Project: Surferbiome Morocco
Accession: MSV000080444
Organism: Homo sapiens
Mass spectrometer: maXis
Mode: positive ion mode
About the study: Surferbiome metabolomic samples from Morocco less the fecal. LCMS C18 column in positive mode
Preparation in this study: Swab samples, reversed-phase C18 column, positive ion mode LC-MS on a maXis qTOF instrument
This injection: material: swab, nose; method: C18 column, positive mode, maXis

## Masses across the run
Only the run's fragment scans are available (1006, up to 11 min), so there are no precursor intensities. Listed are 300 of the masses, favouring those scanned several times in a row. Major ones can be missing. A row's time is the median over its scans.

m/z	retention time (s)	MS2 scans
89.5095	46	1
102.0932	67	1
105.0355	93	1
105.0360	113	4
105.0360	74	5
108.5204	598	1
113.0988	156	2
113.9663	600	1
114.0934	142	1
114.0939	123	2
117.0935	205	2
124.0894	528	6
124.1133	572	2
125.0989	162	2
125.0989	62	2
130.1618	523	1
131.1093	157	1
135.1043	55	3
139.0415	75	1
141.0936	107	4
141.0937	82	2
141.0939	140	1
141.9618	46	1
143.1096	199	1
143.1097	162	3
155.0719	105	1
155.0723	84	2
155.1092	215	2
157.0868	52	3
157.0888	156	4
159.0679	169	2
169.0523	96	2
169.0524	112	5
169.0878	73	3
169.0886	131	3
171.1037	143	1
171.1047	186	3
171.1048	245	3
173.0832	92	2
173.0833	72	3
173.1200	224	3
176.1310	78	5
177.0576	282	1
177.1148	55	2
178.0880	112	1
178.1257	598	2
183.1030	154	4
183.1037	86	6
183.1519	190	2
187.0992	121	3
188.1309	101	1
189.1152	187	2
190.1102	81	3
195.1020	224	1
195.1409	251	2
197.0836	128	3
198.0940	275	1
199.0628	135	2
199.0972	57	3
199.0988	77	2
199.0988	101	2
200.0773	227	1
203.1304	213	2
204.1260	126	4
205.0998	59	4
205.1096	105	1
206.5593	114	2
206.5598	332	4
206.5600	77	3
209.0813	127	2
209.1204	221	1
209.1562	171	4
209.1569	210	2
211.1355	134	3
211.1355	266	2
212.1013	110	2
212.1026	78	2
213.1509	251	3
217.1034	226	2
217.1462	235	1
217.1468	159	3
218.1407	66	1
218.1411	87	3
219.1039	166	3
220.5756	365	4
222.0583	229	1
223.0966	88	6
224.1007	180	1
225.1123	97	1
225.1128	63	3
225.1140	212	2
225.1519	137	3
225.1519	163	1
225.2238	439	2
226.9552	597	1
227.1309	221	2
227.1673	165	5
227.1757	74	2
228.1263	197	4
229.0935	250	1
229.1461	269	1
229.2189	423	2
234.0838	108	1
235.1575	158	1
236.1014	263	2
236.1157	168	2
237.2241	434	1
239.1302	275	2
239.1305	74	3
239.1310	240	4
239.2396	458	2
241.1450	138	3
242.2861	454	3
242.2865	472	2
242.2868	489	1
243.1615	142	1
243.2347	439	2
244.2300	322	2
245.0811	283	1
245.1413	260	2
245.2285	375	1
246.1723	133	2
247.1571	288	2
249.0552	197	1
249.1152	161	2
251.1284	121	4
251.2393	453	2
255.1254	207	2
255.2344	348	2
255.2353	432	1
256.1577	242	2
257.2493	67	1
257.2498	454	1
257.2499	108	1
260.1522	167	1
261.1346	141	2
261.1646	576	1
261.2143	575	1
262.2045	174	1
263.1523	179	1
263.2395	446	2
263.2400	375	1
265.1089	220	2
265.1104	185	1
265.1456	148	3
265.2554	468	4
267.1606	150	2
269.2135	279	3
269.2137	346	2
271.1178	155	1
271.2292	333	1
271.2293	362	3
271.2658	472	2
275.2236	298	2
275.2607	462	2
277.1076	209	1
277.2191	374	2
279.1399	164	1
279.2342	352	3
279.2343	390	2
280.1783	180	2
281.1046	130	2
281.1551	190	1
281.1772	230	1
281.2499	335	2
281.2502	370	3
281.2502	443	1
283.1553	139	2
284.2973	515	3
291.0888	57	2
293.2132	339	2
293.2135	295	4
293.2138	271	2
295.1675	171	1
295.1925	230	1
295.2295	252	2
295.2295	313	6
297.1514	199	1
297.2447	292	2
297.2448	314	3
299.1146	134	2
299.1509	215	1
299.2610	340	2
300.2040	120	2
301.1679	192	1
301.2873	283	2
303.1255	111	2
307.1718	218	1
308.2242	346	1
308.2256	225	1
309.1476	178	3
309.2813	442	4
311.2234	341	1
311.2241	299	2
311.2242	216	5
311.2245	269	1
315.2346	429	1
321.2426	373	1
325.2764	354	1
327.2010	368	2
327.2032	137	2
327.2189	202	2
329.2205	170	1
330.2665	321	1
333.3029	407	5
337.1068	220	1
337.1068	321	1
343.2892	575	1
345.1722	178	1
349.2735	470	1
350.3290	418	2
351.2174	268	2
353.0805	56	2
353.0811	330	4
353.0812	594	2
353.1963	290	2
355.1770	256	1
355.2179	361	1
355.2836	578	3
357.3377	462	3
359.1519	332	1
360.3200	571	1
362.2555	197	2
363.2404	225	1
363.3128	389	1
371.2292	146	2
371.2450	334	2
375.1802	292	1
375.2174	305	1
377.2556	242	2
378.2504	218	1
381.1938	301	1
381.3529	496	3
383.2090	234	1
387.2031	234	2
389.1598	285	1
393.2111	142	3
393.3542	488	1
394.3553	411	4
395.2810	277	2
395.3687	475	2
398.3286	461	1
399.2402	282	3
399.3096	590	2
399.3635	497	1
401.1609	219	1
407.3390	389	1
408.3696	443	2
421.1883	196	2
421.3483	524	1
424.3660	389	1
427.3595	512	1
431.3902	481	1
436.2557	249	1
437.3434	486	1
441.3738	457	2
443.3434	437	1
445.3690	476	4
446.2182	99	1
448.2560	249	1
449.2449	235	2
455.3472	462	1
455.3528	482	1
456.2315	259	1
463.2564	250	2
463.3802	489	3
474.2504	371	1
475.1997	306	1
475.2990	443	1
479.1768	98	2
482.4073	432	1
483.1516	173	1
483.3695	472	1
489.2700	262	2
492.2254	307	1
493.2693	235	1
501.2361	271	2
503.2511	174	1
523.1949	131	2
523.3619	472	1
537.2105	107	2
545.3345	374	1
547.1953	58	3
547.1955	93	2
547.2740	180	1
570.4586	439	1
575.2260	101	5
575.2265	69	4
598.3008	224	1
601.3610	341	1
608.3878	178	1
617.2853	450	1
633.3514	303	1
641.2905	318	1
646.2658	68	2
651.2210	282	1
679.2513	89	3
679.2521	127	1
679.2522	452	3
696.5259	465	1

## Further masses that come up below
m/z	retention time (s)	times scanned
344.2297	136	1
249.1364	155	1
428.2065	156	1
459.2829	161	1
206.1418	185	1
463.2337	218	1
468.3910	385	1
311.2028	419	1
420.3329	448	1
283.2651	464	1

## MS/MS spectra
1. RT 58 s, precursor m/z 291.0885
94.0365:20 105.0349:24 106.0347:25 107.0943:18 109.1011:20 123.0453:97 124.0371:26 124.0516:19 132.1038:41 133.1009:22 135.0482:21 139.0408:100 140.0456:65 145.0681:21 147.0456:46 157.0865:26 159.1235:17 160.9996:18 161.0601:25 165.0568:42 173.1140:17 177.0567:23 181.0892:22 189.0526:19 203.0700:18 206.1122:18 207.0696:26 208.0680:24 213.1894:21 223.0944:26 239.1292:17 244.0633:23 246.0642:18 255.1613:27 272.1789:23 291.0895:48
Tentatively epicatechin, Oc1cc(O)c2c(c1)OC(c1ccc(O)c(O)c1)C(O)C2 or a related isomer (C15H14O6, [M+H]+).

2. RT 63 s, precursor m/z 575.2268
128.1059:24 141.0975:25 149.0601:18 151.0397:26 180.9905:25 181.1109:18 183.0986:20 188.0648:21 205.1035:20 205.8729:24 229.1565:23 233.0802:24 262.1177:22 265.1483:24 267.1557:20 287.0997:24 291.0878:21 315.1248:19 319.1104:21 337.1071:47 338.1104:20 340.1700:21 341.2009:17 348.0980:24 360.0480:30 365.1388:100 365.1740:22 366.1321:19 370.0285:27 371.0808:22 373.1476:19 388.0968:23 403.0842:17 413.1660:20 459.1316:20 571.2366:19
C31H36NaO9+; most likely C31H36O9 as [M+Na]+. No structure assigned. A better scan would help confirm this. Estimated probability 0.71.
Assigned peaks: 151.0397: C8H7O3+ | 205.1035: C16H13+ | 229.1565: C14H22NaO+ | 233.0802: C11H14NaO4+ | 265.1483: C15H21O4+ | 319.1104: C22H16NaO+ | 341.2009: C18H29O6+ | 403.0842: C21H16NaO7+ | 413.1660: C23H25O7+

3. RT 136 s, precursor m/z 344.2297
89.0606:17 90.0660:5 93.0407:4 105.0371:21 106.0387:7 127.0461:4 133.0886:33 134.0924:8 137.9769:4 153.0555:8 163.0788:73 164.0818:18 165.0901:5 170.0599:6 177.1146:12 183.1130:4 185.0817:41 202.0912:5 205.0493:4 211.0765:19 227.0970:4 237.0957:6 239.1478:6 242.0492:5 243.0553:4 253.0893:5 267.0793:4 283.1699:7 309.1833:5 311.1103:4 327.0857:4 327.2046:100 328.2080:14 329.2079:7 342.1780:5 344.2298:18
Tentatively heptaethylene glycol, OCCOCCOCCOCCOCCOCCOCCO or a related isomer (C14H30O8, [M+NH4]+). This ion alone may not settle the call. Estimated probability 0.52.
Assigned peaks: 89.0606: C4H9O2+ | 133.0886: C6H13O3+ | 153.0555: C8H9O3+ | 177.1146: C8H17O4+ | 185.0817: C9H13O4+ | 327.2046: C14H31O8+ (loss of NH3) | 344.2298: C14H34NO8+ (precursor)

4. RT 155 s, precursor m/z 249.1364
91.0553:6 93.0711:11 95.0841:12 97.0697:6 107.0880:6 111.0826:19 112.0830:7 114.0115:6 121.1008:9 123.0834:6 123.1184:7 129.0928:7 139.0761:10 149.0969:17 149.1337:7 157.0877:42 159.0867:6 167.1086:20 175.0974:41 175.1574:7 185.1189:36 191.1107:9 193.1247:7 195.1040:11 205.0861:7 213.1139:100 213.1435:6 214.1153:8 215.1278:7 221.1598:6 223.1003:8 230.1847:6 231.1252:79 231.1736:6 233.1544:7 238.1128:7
Tentatively the lipid MG 8:1;O2 (C11H20O6, [M+H]+). Estimated probability 0.51.
Assigned peaks: 91.0553: C7H7+ | 93.0711: C7H9+ | 107.0880: C8H11+ | 111.0826: C7H11O+ | 121.1008: C9H13+ | 123.1184: C9H15+ | 129.0928: C7H13O2+ | 139.0761: C8H11O2+ | 149.0969: C10H13O+ | 157.0877: C8H13O3+ (loss of C3H8O3) | 167.1086: C10H15O2+ | 175.0974: C8H15O4+ (loss of C3H6O2) | 185.1189: C10H17O3+ (loss of CH2O2 + H2O) | 195.1040: C11H15O3+ (loss of 3 H2O) | 213.1139: C11H17O4+ (loss of 2 H2O) | 231.1252: C11H19O5+ (loss of H2O)

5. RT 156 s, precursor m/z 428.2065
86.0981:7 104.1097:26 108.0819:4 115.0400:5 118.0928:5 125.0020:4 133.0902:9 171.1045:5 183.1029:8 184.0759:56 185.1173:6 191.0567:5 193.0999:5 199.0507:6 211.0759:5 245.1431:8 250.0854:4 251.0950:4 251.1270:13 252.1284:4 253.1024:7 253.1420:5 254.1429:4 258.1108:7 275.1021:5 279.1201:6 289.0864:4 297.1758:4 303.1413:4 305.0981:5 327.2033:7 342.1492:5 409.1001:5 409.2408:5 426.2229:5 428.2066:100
Tentatively the lipid LPC 9:1;O2 (C17H34NO9P, [M+H]+). A better scan would help confirm this. Estimated probability 0.68.
Assigned peaks: 86.0981: C5H12N+ | 108.0819: C7H10N+ | 115.0400: C5H7O3+ | 125.0020: C2H6O4P+ | 171.1045: C9H15O3+ | 183.1029: C10H15O3+ | 185.1173: C10H17O3+ | 191.0567: C7H11O6+ | 193.0999: C8H18O3P+ | 250.0854: C9H17NO5P+ | 258.1108: C8H21NO6P+ | 303.1413: C14H24O5P+ | 342.1492: C16H25NO5P+ | 428.2066: C17H35NO9P+ (precursor)

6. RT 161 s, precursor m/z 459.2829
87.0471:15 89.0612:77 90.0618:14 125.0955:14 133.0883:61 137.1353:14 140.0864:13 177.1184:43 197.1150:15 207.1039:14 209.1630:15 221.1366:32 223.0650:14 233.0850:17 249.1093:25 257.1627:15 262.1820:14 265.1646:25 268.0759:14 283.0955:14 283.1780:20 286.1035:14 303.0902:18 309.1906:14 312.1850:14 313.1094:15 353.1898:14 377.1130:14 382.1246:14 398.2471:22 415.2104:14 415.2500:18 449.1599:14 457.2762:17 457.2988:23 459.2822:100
Likely decaethylene glycol, OCCOCCOCCOCCOCCOCCOCCOCCOCCOCCO (C20H42O11, [M+H]+).

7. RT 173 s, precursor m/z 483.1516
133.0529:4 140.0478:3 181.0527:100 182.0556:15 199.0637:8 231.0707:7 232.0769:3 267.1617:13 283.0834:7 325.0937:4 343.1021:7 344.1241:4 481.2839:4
Tentatively 4-Hydroxy-2-methoxyphenol 1-O-(6-O-syringoyl)glucoside, COc1cc(O)ccc1OC1OC(COC(=O)c2cc(OC)c(O)c(OC)c2)C(O)C(O)C1O or a related isomer (C22H26O12, [M+H]+). Estimated probability 0.50.
Chance of each structure for C22H26O12 [M+H]+: 4-Hydroxy-2-methoxyphenol 1-O-(6-O-syringoyl)glucoside, COc1cc(O)ccc1OC1OC(COC(=O)c2cc(OC)c(O)c(OC)c2)C(O)C(O)C1O, p=0.20 | COc1cc(OC2OC(COC(=O)c3cc(OC)c(O)c(OC)c3)C(O)C(O)C2O)ccc1O, p=0.11 | something else, p=0.69
Assigned peaks: 181.0527: C9H9O4+ | 199.0637: C9H11O5+ | 231.0707: C6H15O9+ | 267.1617: C15H23O4+ | 283.0834: C13H15O7+ | 325.0937: C15H17O8+ | 343.1021: C15H19O9+

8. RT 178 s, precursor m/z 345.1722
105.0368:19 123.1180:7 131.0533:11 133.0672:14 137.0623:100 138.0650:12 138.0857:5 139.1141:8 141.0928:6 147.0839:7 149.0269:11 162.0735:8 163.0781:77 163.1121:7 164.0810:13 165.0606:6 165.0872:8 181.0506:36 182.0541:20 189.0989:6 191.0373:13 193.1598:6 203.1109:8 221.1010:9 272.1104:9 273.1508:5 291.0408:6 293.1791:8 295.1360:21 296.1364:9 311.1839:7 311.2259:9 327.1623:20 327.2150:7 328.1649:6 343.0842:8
[M+H-H2O]+ of C20H26O6; best candidate, uncertain: Secoisolariciresinol, COc1cc(CC(CO)C(CO)Cc2ccc(O)c(OC)c2)ccc1O. Estimated probability 0.54.
Chance of each structure: Secoisolariciresinol, COc1cc(CC(CO)C(CO)Cc2ccc(O)c(OC)c2)ccc1O as [M+H-H2O]+, p=0.54 | 3,4-Divanillyltetrahydrofuran, COc1cc(CC2COCC2Cc2ccc(O)c(OC)c2)ccc1O as [M+H]+, p=0.20 | something else, p=0.26
Assigned peaks: 123.1180: C9H15+ | 133.0672: C9H9O+ | 137.0623: C8H9O2+ | 139.1141: C9H15O+ | 141.0928: C8H13O2+ | 163.0781: C10H11O2+ | 163.1121: C11H15O+ | 181.0506: C9H9O4+ | 191.0373: C10H7O4+ | 193.1598: C13H21O+ | 273.1508: C17H21O3+ (loss of C3H4O2) | 295.1360: C19H19O3+ | 327.1623: C20H23O4+ (loss of H2O)

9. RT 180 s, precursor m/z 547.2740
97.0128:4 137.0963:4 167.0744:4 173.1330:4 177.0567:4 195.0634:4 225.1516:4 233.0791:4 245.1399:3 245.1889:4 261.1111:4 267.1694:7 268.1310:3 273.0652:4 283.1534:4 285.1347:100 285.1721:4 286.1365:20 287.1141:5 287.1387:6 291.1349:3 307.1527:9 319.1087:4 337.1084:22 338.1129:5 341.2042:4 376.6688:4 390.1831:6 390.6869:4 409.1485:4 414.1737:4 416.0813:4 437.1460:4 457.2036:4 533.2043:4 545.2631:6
Tentatively the lipid MG 9:1;O2 (C12H22O6, [2M+Na]+). This ion alone may not settle the call. Estimated probability 0.51.
Assigned peaks: 307.1527: C15H24NaO5+

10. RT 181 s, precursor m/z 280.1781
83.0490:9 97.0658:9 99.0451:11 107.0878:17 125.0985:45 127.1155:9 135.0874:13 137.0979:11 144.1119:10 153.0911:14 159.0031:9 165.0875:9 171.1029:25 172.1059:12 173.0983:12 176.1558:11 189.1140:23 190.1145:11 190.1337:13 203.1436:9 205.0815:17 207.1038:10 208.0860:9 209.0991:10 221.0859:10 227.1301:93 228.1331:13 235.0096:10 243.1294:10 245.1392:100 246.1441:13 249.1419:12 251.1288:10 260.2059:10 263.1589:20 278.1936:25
Appears at about the same time as scan 9, and the two masses fit one molecule, C12H22O6, as [2M+Na]+ there and [M+NH4]+ here. Tentatively the lipid MG 9:1;O2 (C12H22O6, [M+NH4]+). Estimated probability 0.57.
Assigned peaks: 83.0490: C5H7O+ | 97.0658: C6H9O+ | 99.0451: C5H7O2+ | 107.0878: C8H11+ | 125.0985: C8H13O+ | 137.0979: C9H13O+ | 153.0911: C9H13O2+ | 171.1029: C9H15O3+ | 189.1140: C9H17O4+ (loss of C3H9NO2) | 227.1301: C12H19O4+ (loss of 2 H2O + NH3) | 245.1392: C12H21O5+ (loss of H2O + NH3)

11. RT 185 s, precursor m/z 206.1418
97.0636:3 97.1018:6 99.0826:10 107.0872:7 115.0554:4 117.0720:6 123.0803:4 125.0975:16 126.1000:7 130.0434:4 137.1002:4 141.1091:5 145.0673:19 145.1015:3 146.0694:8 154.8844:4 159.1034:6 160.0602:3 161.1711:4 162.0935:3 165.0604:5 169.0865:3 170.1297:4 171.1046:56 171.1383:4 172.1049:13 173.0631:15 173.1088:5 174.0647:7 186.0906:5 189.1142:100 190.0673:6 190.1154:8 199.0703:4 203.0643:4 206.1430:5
Likely Azelaic acid, O=C(O)CCCCCCCC(=O)O (C9H16O4, [M+NH4]+). Estimated probability 0.82.
Chance of each structure for C9H16O4 [M+NH4]+: Azelaic acid, O=C(O)CCCCCCCC(=O)O, p=0.82 | something else, p=0.18
Assigned peaks: 97.1018: C7H13+ | 99.0826: C6H11O+ | 107.0872: C8H11+ | 117.0720: C9H9+ | 125.0975: C8H13O+ | 159.1034: C8H15O3+ (loss of CH5NO) | 171.1046: C9H15O3+ (loss of H2O + NH3) | 189.1142: C9H17O4+ (loss of NH3)

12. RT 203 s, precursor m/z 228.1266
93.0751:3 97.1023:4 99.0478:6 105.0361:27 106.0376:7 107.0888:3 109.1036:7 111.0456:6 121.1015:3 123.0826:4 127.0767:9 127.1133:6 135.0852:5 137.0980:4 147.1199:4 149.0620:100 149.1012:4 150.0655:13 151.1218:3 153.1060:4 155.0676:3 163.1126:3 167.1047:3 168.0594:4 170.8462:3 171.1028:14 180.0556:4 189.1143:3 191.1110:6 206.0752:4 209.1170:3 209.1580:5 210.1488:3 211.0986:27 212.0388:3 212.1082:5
Likely 2-(2-Hydroxyethoxy)ethyl benzoate, O=C(OCCOCCO)c1ccccc1 (C11H14O4, [M+NH4]+). Estimated probability 0.71.
Chance of each structure for C11H14O4 [M+NH4]+: 2-(2-Hydroxyethoxy)ethyl benzoate, O=C(OCCOCCO)c1ccccc1, p=0.71 | something else, p=0.29
Assigned peaks: 105.0361: C7H5O+ benzoyl | 109.1036: C8H13+ | 111.0456: C6H7O2+ | 127.0767: C7H11O2+ | 127.1133: C8H15O+ | 149.0620: C9H9O2+ (*CCOC(=O)c1ccccc1) | 171.1028: C9H15O3+ (loss of C2H3NO) | 211.0986: C11H15O4+ (loss of NH3)

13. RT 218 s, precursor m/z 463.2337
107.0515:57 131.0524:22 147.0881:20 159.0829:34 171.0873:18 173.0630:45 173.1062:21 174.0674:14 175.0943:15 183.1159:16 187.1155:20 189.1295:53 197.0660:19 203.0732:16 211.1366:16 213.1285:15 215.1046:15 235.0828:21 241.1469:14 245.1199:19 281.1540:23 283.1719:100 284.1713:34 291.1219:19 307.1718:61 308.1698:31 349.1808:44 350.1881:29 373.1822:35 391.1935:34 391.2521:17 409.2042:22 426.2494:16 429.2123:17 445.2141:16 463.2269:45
Tentatively OCC1OC(OC(CCCCc2ccc(O)cc2)CCc2ccc(O)cc2)C(O)C(O)C1O or a related isomer (C25H34O8, [M+H]+). Estimated probability 0.57.
Chance of each structure for C25H34O8 [M+H]+: OCC1OC(OC(CCCCc2ccc(O)cc2)CCc2ccc(O)cc2)C(O)C(O)C1O, p=0.15 | OCC1OC(Oc2ccc(CCCCC(O)CCc3ccc(O)cc3)cc2)C(O)C(O)C1O, p=0.04 | something else, p=0.81
Assigned peaks: 107.0515: C7H7O+ | 159.0829: C11H11O+ | 173.0630: C11H9O2+ | 189.1295: C13H17O+ | 197.0660: C6H13O7+ | 203.0732: C12H11O3+ | 211.1366: C12H19O3+ | 213.1285: C15H17O+ | 235.0828: C9H15O7+ | 241.1469: C13H21O4+ | 245.1199: C15H17O3+ | 281.1540: C19H21O2+ | 283.1719: C19H23O2+ | 349.1808: C23H25O3+ | 373.1822: C25H25O3+ | 391.1935: C25H27O4+ | 391.2521: C23H35O5+ (loss of C2O3) | 409.2042: C25H29O5+ (loss of 3 H2O)

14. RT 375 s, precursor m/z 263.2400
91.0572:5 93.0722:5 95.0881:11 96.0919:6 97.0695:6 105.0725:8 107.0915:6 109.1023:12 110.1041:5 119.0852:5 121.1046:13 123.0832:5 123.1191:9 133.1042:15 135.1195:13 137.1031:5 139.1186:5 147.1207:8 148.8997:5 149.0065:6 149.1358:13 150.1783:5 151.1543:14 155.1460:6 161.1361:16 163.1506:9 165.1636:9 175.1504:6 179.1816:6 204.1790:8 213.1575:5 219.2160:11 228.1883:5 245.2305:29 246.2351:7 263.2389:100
Tentatively the lipid FA 18:2 (C18H32O2, [M+H-H2O]+).

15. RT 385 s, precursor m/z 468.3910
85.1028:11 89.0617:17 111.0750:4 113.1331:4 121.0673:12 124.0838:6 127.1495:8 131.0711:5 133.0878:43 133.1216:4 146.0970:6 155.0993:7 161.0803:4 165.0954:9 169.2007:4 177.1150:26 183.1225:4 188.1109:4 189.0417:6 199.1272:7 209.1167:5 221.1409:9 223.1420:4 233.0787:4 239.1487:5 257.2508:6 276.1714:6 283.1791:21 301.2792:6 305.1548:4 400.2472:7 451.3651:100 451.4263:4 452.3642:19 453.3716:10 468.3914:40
Tentatively Hexaethylene glycol monododecyl ether, CCCCCCCCCCCCOCCOCCOCCOCCOCCOCCO or a related isomer (C24H50O7, [M+NH4]+). Estimated probability 0.66. Likely class: Organooxygen compounds.
Assigned peaks: 85.1028: C6H13+ | 113.1331: C8H17+ | 121.0673: C8H9O+ | 127.1495: C9H19+ | 131.0711: C6H11O3+ | 239.1487: C10H23O6+ | 257.2508: C16H33O2+ | 283.1791: C12H27O7+ | 451.3651: C24H51O7+ (loss of NH3) | 452.3642: C23H50NO7+ (loss of CH4) | 468.3914: C24H54NO7+ (precursor)

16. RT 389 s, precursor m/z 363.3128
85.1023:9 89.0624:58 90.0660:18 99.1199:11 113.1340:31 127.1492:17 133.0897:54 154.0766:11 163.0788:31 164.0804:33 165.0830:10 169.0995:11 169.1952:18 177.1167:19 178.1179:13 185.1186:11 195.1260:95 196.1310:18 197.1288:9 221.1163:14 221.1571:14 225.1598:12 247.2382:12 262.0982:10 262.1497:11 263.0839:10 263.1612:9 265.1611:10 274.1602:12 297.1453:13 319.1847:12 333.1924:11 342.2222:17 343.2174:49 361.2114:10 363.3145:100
Tentatively 3,6,9,12-Tetraoxatetracosan-1-ol, CCCCCCCCCCCCOCCOCCOCCOCCO or a related isomer (C20H42O5, [M+H]+). Some main peaks are unassigned, so the spectrum may be mixed.

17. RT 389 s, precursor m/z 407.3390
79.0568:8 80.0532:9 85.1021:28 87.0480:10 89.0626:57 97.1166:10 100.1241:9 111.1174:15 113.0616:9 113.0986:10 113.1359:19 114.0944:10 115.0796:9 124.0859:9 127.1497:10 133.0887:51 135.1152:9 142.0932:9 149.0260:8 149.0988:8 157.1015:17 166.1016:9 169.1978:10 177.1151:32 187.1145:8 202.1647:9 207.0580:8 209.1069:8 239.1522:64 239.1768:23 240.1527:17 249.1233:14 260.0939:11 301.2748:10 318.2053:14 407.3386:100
Tentatively Laureth-5, CCCCCCCCCCCCOCCOCCOCCOCCOCCO or a related isomer (C22H46O6, [M+H]+).

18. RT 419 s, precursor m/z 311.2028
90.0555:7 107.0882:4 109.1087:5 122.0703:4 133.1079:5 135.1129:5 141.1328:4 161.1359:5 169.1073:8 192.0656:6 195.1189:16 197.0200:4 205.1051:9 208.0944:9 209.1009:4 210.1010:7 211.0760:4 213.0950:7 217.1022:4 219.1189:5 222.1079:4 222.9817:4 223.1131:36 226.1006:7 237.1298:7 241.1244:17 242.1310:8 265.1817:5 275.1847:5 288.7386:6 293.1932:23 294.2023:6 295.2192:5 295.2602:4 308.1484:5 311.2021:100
[M+H]+ of C21H26O2; best candidate, uncertain: Cannabinol, CCCCCc1cc(O)c2c(c1)OC(C)(C)c1ccc(C)cc1-2. Estimated probability 0.62.
Chance of each structure for C21H26O2 [M+H]+: Cannabinol, CCCCCc1cc(O)c2c(c1)OC(C)(C)c1ccc(C)cc1-2, p=0.62 | something else, p=0.38
Assigned peaks: 195.1189: C15H15+ | 211.0760: C14H11O2+ | 213.0950: C14H13O2+ (loss of C7H14) | 223.1131: C16H15O+ (loss of C5H12O) | 237.1298: C17H17O+ (loss of C4H10O) | 241.1244: C16H17O2+ (loss of C5H10) | 275.1847: C21H23+ (loss of 2 H2O) | 293.1932: C21H25O+ (loss of H2O) | 311.2021: C21H27O2+ (precursor)

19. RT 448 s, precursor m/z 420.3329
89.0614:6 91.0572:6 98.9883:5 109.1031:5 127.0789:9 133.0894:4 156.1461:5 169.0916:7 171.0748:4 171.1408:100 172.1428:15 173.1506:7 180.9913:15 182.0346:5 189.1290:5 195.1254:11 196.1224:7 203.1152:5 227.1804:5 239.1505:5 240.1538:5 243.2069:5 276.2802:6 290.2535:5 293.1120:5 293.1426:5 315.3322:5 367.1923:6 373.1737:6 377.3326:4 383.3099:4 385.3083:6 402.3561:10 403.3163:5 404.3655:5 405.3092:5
Tentatively Triethylene glycol bis(2-ethylhexanoate), CCCCC(CC)C(=O)OCCOCCOCCOC(=O)C(CC)CCCC or a related isomer (C22H42O6, [M+NH4]+). A better scan would help confirm this. Estimated probability 0.69.
Chance of each structure for C22H42O6 [M+NH4]+: Triethylene glycol bis(2-ethylhexanoate), CCCCC(CC)C(=O)OCCOCCOCCOC(=O)C(CC)CCCC, p=0.27 | something else, p=0.73
Assigned peaks: 109.1031: C8H13+ | 171.1408: C10H19O2+ | 189.1290: C13H17O+ | 195.1254: C8H19O5+ | 227.1804: C17H23+ | 239.1505: C10H23O6+ | 377.3326: C21H45O5+ (loss of HNCO)

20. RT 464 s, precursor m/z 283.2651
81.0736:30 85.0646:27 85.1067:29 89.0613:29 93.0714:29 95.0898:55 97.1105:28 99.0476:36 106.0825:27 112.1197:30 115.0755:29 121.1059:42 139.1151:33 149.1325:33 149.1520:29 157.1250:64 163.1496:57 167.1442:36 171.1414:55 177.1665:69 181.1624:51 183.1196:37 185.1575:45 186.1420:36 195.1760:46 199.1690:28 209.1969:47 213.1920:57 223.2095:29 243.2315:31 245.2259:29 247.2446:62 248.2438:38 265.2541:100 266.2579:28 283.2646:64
Tentatively the lipid FA 18:1 (C18H34O2, [M+H]+). Some main peaks are unassigned, so the spectrum may be mixed.

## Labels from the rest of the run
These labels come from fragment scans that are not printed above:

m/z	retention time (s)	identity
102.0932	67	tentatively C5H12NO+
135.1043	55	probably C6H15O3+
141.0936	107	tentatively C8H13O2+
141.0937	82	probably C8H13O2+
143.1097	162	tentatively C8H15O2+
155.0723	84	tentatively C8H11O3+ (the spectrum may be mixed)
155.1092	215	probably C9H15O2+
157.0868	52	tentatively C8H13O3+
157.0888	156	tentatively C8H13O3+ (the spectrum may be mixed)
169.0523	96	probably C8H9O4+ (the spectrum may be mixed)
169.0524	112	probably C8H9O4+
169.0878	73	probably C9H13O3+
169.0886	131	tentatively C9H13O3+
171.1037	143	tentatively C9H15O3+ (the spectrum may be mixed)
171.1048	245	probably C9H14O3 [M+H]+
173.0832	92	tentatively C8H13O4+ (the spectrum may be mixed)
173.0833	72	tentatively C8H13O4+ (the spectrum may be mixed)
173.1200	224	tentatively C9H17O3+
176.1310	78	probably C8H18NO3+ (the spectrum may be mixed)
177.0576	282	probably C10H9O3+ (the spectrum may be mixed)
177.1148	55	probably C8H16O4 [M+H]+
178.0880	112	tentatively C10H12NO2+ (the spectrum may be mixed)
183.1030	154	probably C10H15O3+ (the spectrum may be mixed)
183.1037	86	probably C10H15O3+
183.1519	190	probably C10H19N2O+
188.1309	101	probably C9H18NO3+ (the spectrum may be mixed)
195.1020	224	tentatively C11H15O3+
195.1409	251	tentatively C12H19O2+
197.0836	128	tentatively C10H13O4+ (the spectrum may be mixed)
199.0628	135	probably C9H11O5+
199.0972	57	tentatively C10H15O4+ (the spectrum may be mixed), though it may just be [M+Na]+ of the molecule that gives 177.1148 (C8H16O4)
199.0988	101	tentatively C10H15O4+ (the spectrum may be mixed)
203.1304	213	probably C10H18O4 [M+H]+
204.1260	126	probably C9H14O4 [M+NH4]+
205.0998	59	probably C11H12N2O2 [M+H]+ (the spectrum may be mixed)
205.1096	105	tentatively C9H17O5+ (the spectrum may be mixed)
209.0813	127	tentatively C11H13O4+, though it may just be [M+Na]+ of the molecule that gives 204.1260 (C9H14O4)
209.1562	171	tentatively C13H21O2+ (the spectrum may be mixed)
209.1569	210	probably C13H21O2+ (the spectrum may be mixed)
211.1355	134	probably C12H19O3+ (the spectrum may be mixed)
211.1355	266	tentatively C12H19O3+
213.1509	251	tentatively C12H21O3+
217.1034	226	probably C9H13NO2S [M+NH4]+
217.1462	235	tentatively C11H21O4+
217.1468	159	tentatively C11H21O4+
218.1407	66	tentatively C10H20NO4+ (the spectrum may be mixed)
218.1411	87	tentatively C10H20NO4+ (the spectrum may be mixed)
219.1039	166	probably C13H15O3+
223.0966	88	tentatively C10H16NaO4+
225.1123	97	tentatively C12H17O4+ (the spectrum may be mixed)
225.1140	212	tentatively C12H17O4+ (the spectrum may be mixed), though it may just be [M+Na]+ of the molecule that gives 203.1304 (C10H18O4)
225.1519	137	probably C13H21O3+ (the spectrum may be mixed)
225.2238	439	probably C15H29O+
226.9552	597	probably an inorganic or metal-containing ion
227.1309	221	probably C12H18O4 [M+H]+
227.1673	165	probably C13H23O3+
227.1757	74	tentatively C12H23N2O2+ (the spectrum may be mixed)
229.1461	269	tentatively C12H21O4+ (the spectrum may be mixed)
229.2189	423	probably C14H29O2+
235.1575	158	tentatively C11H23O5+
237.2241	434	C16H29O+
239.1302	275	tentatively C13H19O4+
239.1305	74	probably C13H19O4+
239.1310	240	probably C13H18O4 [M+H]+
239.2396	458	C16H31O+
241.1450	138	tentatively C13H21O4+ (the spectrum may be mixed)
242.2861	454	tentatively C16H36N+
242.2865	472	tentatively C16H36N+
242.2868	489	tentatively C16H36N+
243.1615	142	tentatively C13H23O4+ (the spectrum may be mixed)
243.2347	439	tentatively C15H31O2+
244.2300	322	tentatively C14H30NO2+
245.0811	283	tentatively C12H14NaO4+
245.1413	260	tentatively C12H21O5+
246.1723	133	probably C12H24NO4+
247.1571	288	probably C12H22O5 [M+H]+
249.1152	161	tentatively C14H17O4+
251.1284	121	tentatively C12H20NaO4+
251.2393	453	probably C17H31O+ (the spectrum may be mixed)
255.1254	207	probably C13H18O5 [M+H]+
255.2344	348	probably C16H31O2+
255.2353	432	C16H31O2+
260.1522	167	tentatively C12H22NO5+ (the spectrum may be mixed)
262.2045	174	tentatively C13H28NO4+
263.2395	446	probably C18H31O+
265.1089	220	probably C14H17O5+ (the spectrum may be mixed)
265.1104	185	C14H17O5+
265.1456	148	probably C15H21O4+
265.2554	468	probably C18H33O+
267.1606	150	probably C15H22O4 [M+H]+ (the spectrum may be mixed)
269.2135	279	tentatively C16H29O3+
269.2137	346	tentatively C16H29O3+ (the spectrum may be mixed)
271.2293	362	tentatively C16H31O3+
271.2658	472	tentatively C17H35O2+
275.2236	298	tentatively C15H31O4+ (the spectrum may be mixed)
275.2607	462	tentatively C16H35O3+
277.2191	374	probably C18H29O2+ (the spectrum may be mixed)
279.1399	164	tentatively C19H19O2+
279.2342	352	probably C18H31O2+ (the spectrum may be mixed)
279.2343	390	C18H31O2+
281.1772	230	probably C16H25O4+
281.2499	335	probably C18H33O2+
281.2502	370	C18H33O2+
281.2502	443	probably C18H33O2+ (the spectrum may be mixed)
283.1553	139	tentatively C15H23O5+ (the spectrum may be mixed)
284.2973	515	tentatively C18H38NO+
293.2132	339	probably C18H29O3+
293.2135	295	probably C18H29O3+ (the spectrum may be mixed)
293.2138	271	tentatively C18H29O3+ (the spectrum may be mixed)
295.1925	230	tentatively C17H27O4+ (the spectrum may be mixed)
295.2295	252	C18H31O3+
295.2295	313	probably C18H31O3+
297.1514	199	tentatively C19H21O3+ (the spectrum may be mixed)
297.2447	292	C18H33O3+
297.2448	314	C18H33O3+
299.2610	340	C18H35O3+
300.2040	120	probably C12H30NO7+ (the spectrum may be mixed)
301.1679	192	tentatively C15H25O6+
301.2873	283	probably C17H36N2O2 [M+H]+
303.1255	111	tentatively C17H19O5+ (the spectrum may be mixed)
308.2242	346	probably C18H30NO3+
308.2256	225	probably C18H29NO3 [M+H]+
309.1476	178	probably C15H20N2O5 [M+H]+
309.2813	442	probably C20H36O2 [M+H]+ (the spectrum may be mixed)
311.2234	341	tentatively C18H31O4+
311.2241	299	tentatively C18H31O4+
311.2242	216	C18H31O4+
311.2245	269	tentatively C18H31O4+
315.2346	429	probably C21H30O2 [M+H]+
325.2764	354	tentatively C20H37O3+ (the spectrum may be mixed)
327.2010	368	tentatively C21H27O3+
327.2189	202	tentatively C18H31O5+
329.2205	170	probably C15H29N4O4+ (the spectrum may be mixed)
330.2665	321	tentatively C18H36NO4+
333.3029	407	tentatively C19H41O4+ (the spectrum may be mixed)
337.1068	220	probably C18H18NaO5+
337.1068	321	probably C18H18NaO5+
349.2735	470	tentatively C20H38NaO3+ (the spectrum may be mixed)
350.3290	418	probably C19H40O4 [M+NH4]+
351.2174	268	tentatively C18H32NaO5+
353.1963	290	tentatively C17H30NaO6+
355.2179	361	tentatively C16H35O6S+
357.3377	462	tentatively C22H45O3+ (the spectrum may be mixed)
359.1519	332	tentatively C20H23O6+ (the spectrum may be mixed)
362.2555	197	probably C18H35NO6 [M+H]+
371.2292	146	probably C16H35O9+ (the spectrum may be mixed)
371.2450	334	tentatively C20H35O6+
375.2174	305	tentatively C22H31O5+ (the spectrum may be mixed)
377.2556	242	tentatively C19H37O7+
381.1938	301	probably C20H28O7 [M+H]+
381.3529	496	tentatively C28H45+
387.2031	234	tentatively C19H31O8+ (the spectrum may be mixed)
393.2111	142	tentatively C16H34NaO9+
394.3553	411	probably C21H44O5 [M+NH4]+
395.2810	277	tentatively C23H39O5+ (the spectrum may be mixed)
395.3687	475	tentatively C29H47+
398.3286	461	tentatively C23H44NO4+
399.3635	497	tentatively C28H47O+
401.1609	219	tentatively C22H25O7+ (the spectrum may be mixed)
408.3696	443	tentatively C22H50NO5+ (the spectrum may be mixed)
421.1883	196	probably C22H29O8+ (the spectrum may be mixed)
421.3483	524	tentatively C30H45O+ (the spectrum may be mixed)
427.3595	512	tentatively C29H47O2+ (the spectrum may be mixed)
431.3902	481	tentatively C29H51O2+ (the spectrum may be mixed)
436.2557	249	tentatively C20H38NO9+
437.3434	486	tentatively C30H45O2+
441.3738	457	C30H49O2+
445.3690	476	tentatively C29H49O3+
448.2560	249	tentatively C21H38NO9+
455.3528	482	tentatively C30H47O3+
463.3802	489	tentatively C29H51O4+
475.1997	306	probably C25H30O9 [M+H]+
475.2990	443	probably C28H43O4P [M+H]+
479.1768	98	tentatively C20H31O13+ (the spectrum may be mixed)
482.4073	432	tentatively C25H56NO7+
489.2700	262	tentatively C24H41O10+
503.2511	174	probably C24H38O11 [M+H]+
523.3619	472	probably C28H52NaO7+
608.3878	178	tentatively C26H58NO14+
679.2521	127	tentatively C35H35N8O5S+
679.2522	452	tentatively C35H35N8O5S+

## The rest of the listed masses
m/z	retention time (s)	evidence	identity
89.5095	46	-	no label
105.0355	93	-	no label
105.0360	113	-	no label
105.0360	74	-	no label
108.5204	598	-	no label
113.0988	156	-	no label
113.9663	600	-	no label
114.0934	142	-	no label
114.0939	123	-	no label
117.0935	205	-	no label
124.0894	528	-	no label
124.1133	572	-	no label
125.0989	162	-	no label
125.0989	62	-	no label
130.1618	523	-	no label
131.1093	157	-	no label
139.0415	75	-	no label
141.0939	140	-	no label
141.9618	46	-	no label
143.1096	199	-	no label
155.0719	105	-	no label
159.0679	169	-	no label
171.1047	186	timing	probably [M+H-H2O]+ of the molecule that gives 206.1418 (likely Azelaic acid)
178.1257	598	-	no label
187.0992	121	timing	probably [M+H]+ of the molecule that gives 204.1260 (C9H14O4)
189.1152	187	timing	probably [M+H]+ of the molecule that gives 206.1418 (likely Azelaic acid)
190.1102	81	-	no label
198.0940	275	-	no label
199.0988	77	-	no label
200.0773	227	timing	probably [M+H]+ of the molecule that gives 217.1034 (C9H13NO2S)
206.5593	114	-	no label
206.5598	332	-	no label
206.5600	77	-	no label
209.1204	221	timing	probably [M+H-H2O]+ of the molecule that gives 227.1309 (C12H18O4)
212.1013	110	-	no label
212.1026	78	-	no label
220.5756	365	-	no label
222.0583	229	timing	probably [M+Na]+ of the molecule that gives 217.1034 (C9H13NO2S)
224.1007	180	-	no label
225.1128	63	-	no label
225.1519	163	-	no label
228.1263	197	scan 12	likely 2-(2-Hydroxyethoxy)ethyl benzoate, C11H14O4 [M+NH4]+, usually a lab contaminant
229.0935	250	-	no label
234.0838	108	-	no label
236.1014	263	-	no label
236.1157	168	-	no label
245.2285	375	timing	probably [M+H-2H2O]+ of the molecule that gives 263.2400 (tentatively FA 18:2)
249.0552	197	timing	probably [M+K]+ of the molecule that gives 228.1263 (likely 2-(2-Hydroxyethoxy)ethyl benzoate), usually a lab contaminant
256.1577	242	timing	probably [M+NH4]+ of the molecule that gives 239.1310 (C13H18O4)
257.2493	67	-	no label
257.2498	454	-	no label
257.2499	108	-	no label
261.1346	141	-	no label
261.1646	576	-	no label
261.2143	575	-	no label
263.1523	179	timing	probably [M+H]+ of the molecule that gives 280.1783 (tentatively MG 9:1;O2)
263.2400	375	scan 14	tentatively FA 18:2, C18H32O2 [M+H-H2O]+
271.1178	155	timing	probably [M+Na]+ of the molecule that gives 249.1364 (tentatively MG 8:1;O2)
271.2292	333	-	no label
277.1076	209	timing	probably [M+Na]+ of the molecule that gives 255.1254 (C13H18O5)
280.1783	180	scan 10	tentatively MG 9:1;O2, C12H22O6 [M+NH4]+
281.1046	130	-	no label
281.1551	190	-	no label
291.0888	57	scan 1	tentatively epicatechin or an isomer, C15H14O6 [M+H]+
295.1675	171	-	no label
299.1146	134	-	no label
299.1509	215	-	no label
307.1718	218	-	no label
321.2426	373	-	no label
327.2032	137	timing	probably [M+H]+ of the molecule that gives 344.2297 (tentatively heptaethylene glycol or an isomer), usually a lab contaminant
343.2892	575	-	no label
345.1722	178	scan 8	tentatively Secoisolariciresinol, C20H26O6 [M+H-H2O]+
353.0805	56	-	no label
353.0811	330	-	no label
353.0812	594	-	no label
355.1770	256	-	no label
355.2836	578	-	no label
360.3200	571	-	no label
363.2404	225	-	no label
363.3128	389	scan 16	tentatively 3,6,9,12-Tetraoxatetracosan-1-ol or an isomer, C20H42O5 [M+H]+ (the spectrum may be mixed), usually a lab contaminant
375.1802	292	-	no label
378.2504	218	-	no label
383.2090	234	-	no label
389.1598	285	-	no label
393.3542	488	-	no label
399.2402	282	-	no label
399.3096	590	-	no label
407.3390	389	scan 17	tentatively Laureth-5 or an isomer, C22H46O6 [M+H]+, usually a lab contaminant
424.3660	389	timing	probably [M+NH4]+ of the molecule that gives 407.3390 (tentatively Laureth-5 or an isomer), usually a lab contaminant
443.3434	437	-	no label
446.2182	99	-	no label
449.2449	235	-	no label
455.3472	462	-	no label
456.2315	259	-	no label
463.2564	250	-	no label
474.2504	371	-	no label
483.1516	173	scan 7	tentatively 4-Hydroxy-2-methoxyphenol 1-O-(6-O-syringoyl)glucoside or an isomer, C22H26O12 [M+H]+
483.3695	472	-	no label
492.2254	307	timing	probably [M+NH4]+ of the molecule that gives 475.1997 (C25H30O9)
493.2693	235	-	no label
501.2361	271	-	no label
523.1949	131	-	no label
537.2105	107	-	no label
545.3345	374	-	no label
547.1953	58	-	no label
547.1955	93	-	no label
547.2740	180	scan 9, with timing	probably [2M+Na]+ of the molecule that gives 280.1783 (tentatively MG 9:1;O2)
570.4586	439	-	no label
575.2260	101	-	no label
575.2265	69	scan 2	probably C31H36O9 [M+Na]+
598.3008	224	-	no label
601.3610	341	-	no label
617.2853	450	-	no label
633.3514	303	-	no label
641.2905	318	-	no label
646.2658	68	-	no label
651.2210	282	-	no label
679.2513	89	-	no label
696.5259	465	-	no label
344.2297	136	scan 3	tentatively heptaethylene glycol or an isomer, C14H30O8 [M+NH4]+, usually a lab contaminant
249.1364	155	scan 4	tentatively MG 8:1;O2, C11H20O6 [M+H]+
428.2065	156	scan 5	tentatively LPC 9:1;O2, C17H34NO9P [M+H]+
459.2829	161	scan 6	likely decaethylene glycol, C20H42O11 [M+H]+, usually a lab contaminant
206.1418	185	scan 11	likely Azelaic acid, C9H16O4 [M+NH4]+
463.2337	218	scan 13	tentatively OCC1OC(OC(CCCCc2ccc(O)cc2)CCc2ccc(O)cc2)C(O)C(O)C1O or an isomer, C25H34O8 [M+H]+
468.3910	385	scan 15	tentatively Hexaethylene glycol monododecyl ether or an isomer, C24H50O7 [M+NH4]+, usually a lab contaminant
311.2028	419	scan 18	tentatively Cannabinol, C21H26O2 [M+H]+
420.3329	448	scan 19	tentatively Triethylene glycol bis(2-ethylhexanoate) or an isomer, C22H42O6 [M+NH4]+, usually a lab contaminant
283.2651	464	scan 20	tentatively FA 18:1, C18H34O2 [M+H]+ (the spectrum may be mixed)

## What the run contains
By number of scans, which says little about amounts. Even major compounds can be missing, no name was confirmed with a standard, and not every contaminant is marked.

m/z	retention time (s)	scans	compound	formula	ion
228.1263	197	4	likely 2-(2-Hydroxyethoxy)ethyl benzoate, usually a lab contaminant	C11H14O4	[M+NH4]+
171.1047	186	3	likely Azelaic acid	C9H16O4	probably [M+H-H2O]+
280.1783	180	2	tentatively MG 9:1;O2	C12H22O6	[M+NH4]+
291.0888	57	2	tentatively epicatechin or an isomer	C15H14O6	[M+H]+
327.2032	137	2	tentatively heptaethylene glycol or an isomer, usually a lab contaminant	C14H30O8	probably [M+H]+
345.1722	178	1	tentatively Secoisolariciresinol	C20H26O6	[M+H-H2O]+
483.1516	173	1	tentatively 4-Hydroxy-2-methoxyphenol 1-O-(6-O-syringoyl)glucoside or an isomer	C22H26O12	[M+H]+
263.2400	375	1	tentatively FA 18:2	C18H32O2	[M+H-H2O]+
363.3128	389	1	tentatively 3,6,9,12-Tetraoxatetracosan-1-ol or an isomer (the spectrum may be mixed), usually a lab contaminant	C20H42O5	[M+H]+
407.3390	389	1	tentatively Laureth-5 or an isomer, usually a lab contaminant	C22H46O6	[M+H]+
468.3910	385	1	tentatively Hexaethylene glycol monododecyl ether or an isomer, usually a lab contaminant	C24H50O7	[M+NH4]+
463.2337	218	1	tentatively OCC1OC(OC(CCCCc2ccc(O)cc2)CCc2ccc(O)cc2)C(O)C(O)C1O or an isomer	C25H34O8	[M+H]+
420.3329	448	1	tentatively Triethylene glycol bis(2-ethylhexanoate) or an isomer, usually a lab contaminant	C22H42O6	[M+NH4]+
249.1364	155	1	tentatively MG 8:1;O2	C11H20O6	[M+H]+
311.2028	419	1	tentatively Cannabinol	C21H26O2	[M+H]+
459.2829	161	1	likely decaethylene glycol, usually a lab contaminant	C20H42O11	[M+H]+
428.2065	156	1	tentatively LPC 9:1;O2	C17H34NO9P	[M+H]+
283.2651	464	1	tentatively FA 18:1 (the spectrum may be mixed)	C18H34O2	[M+H]+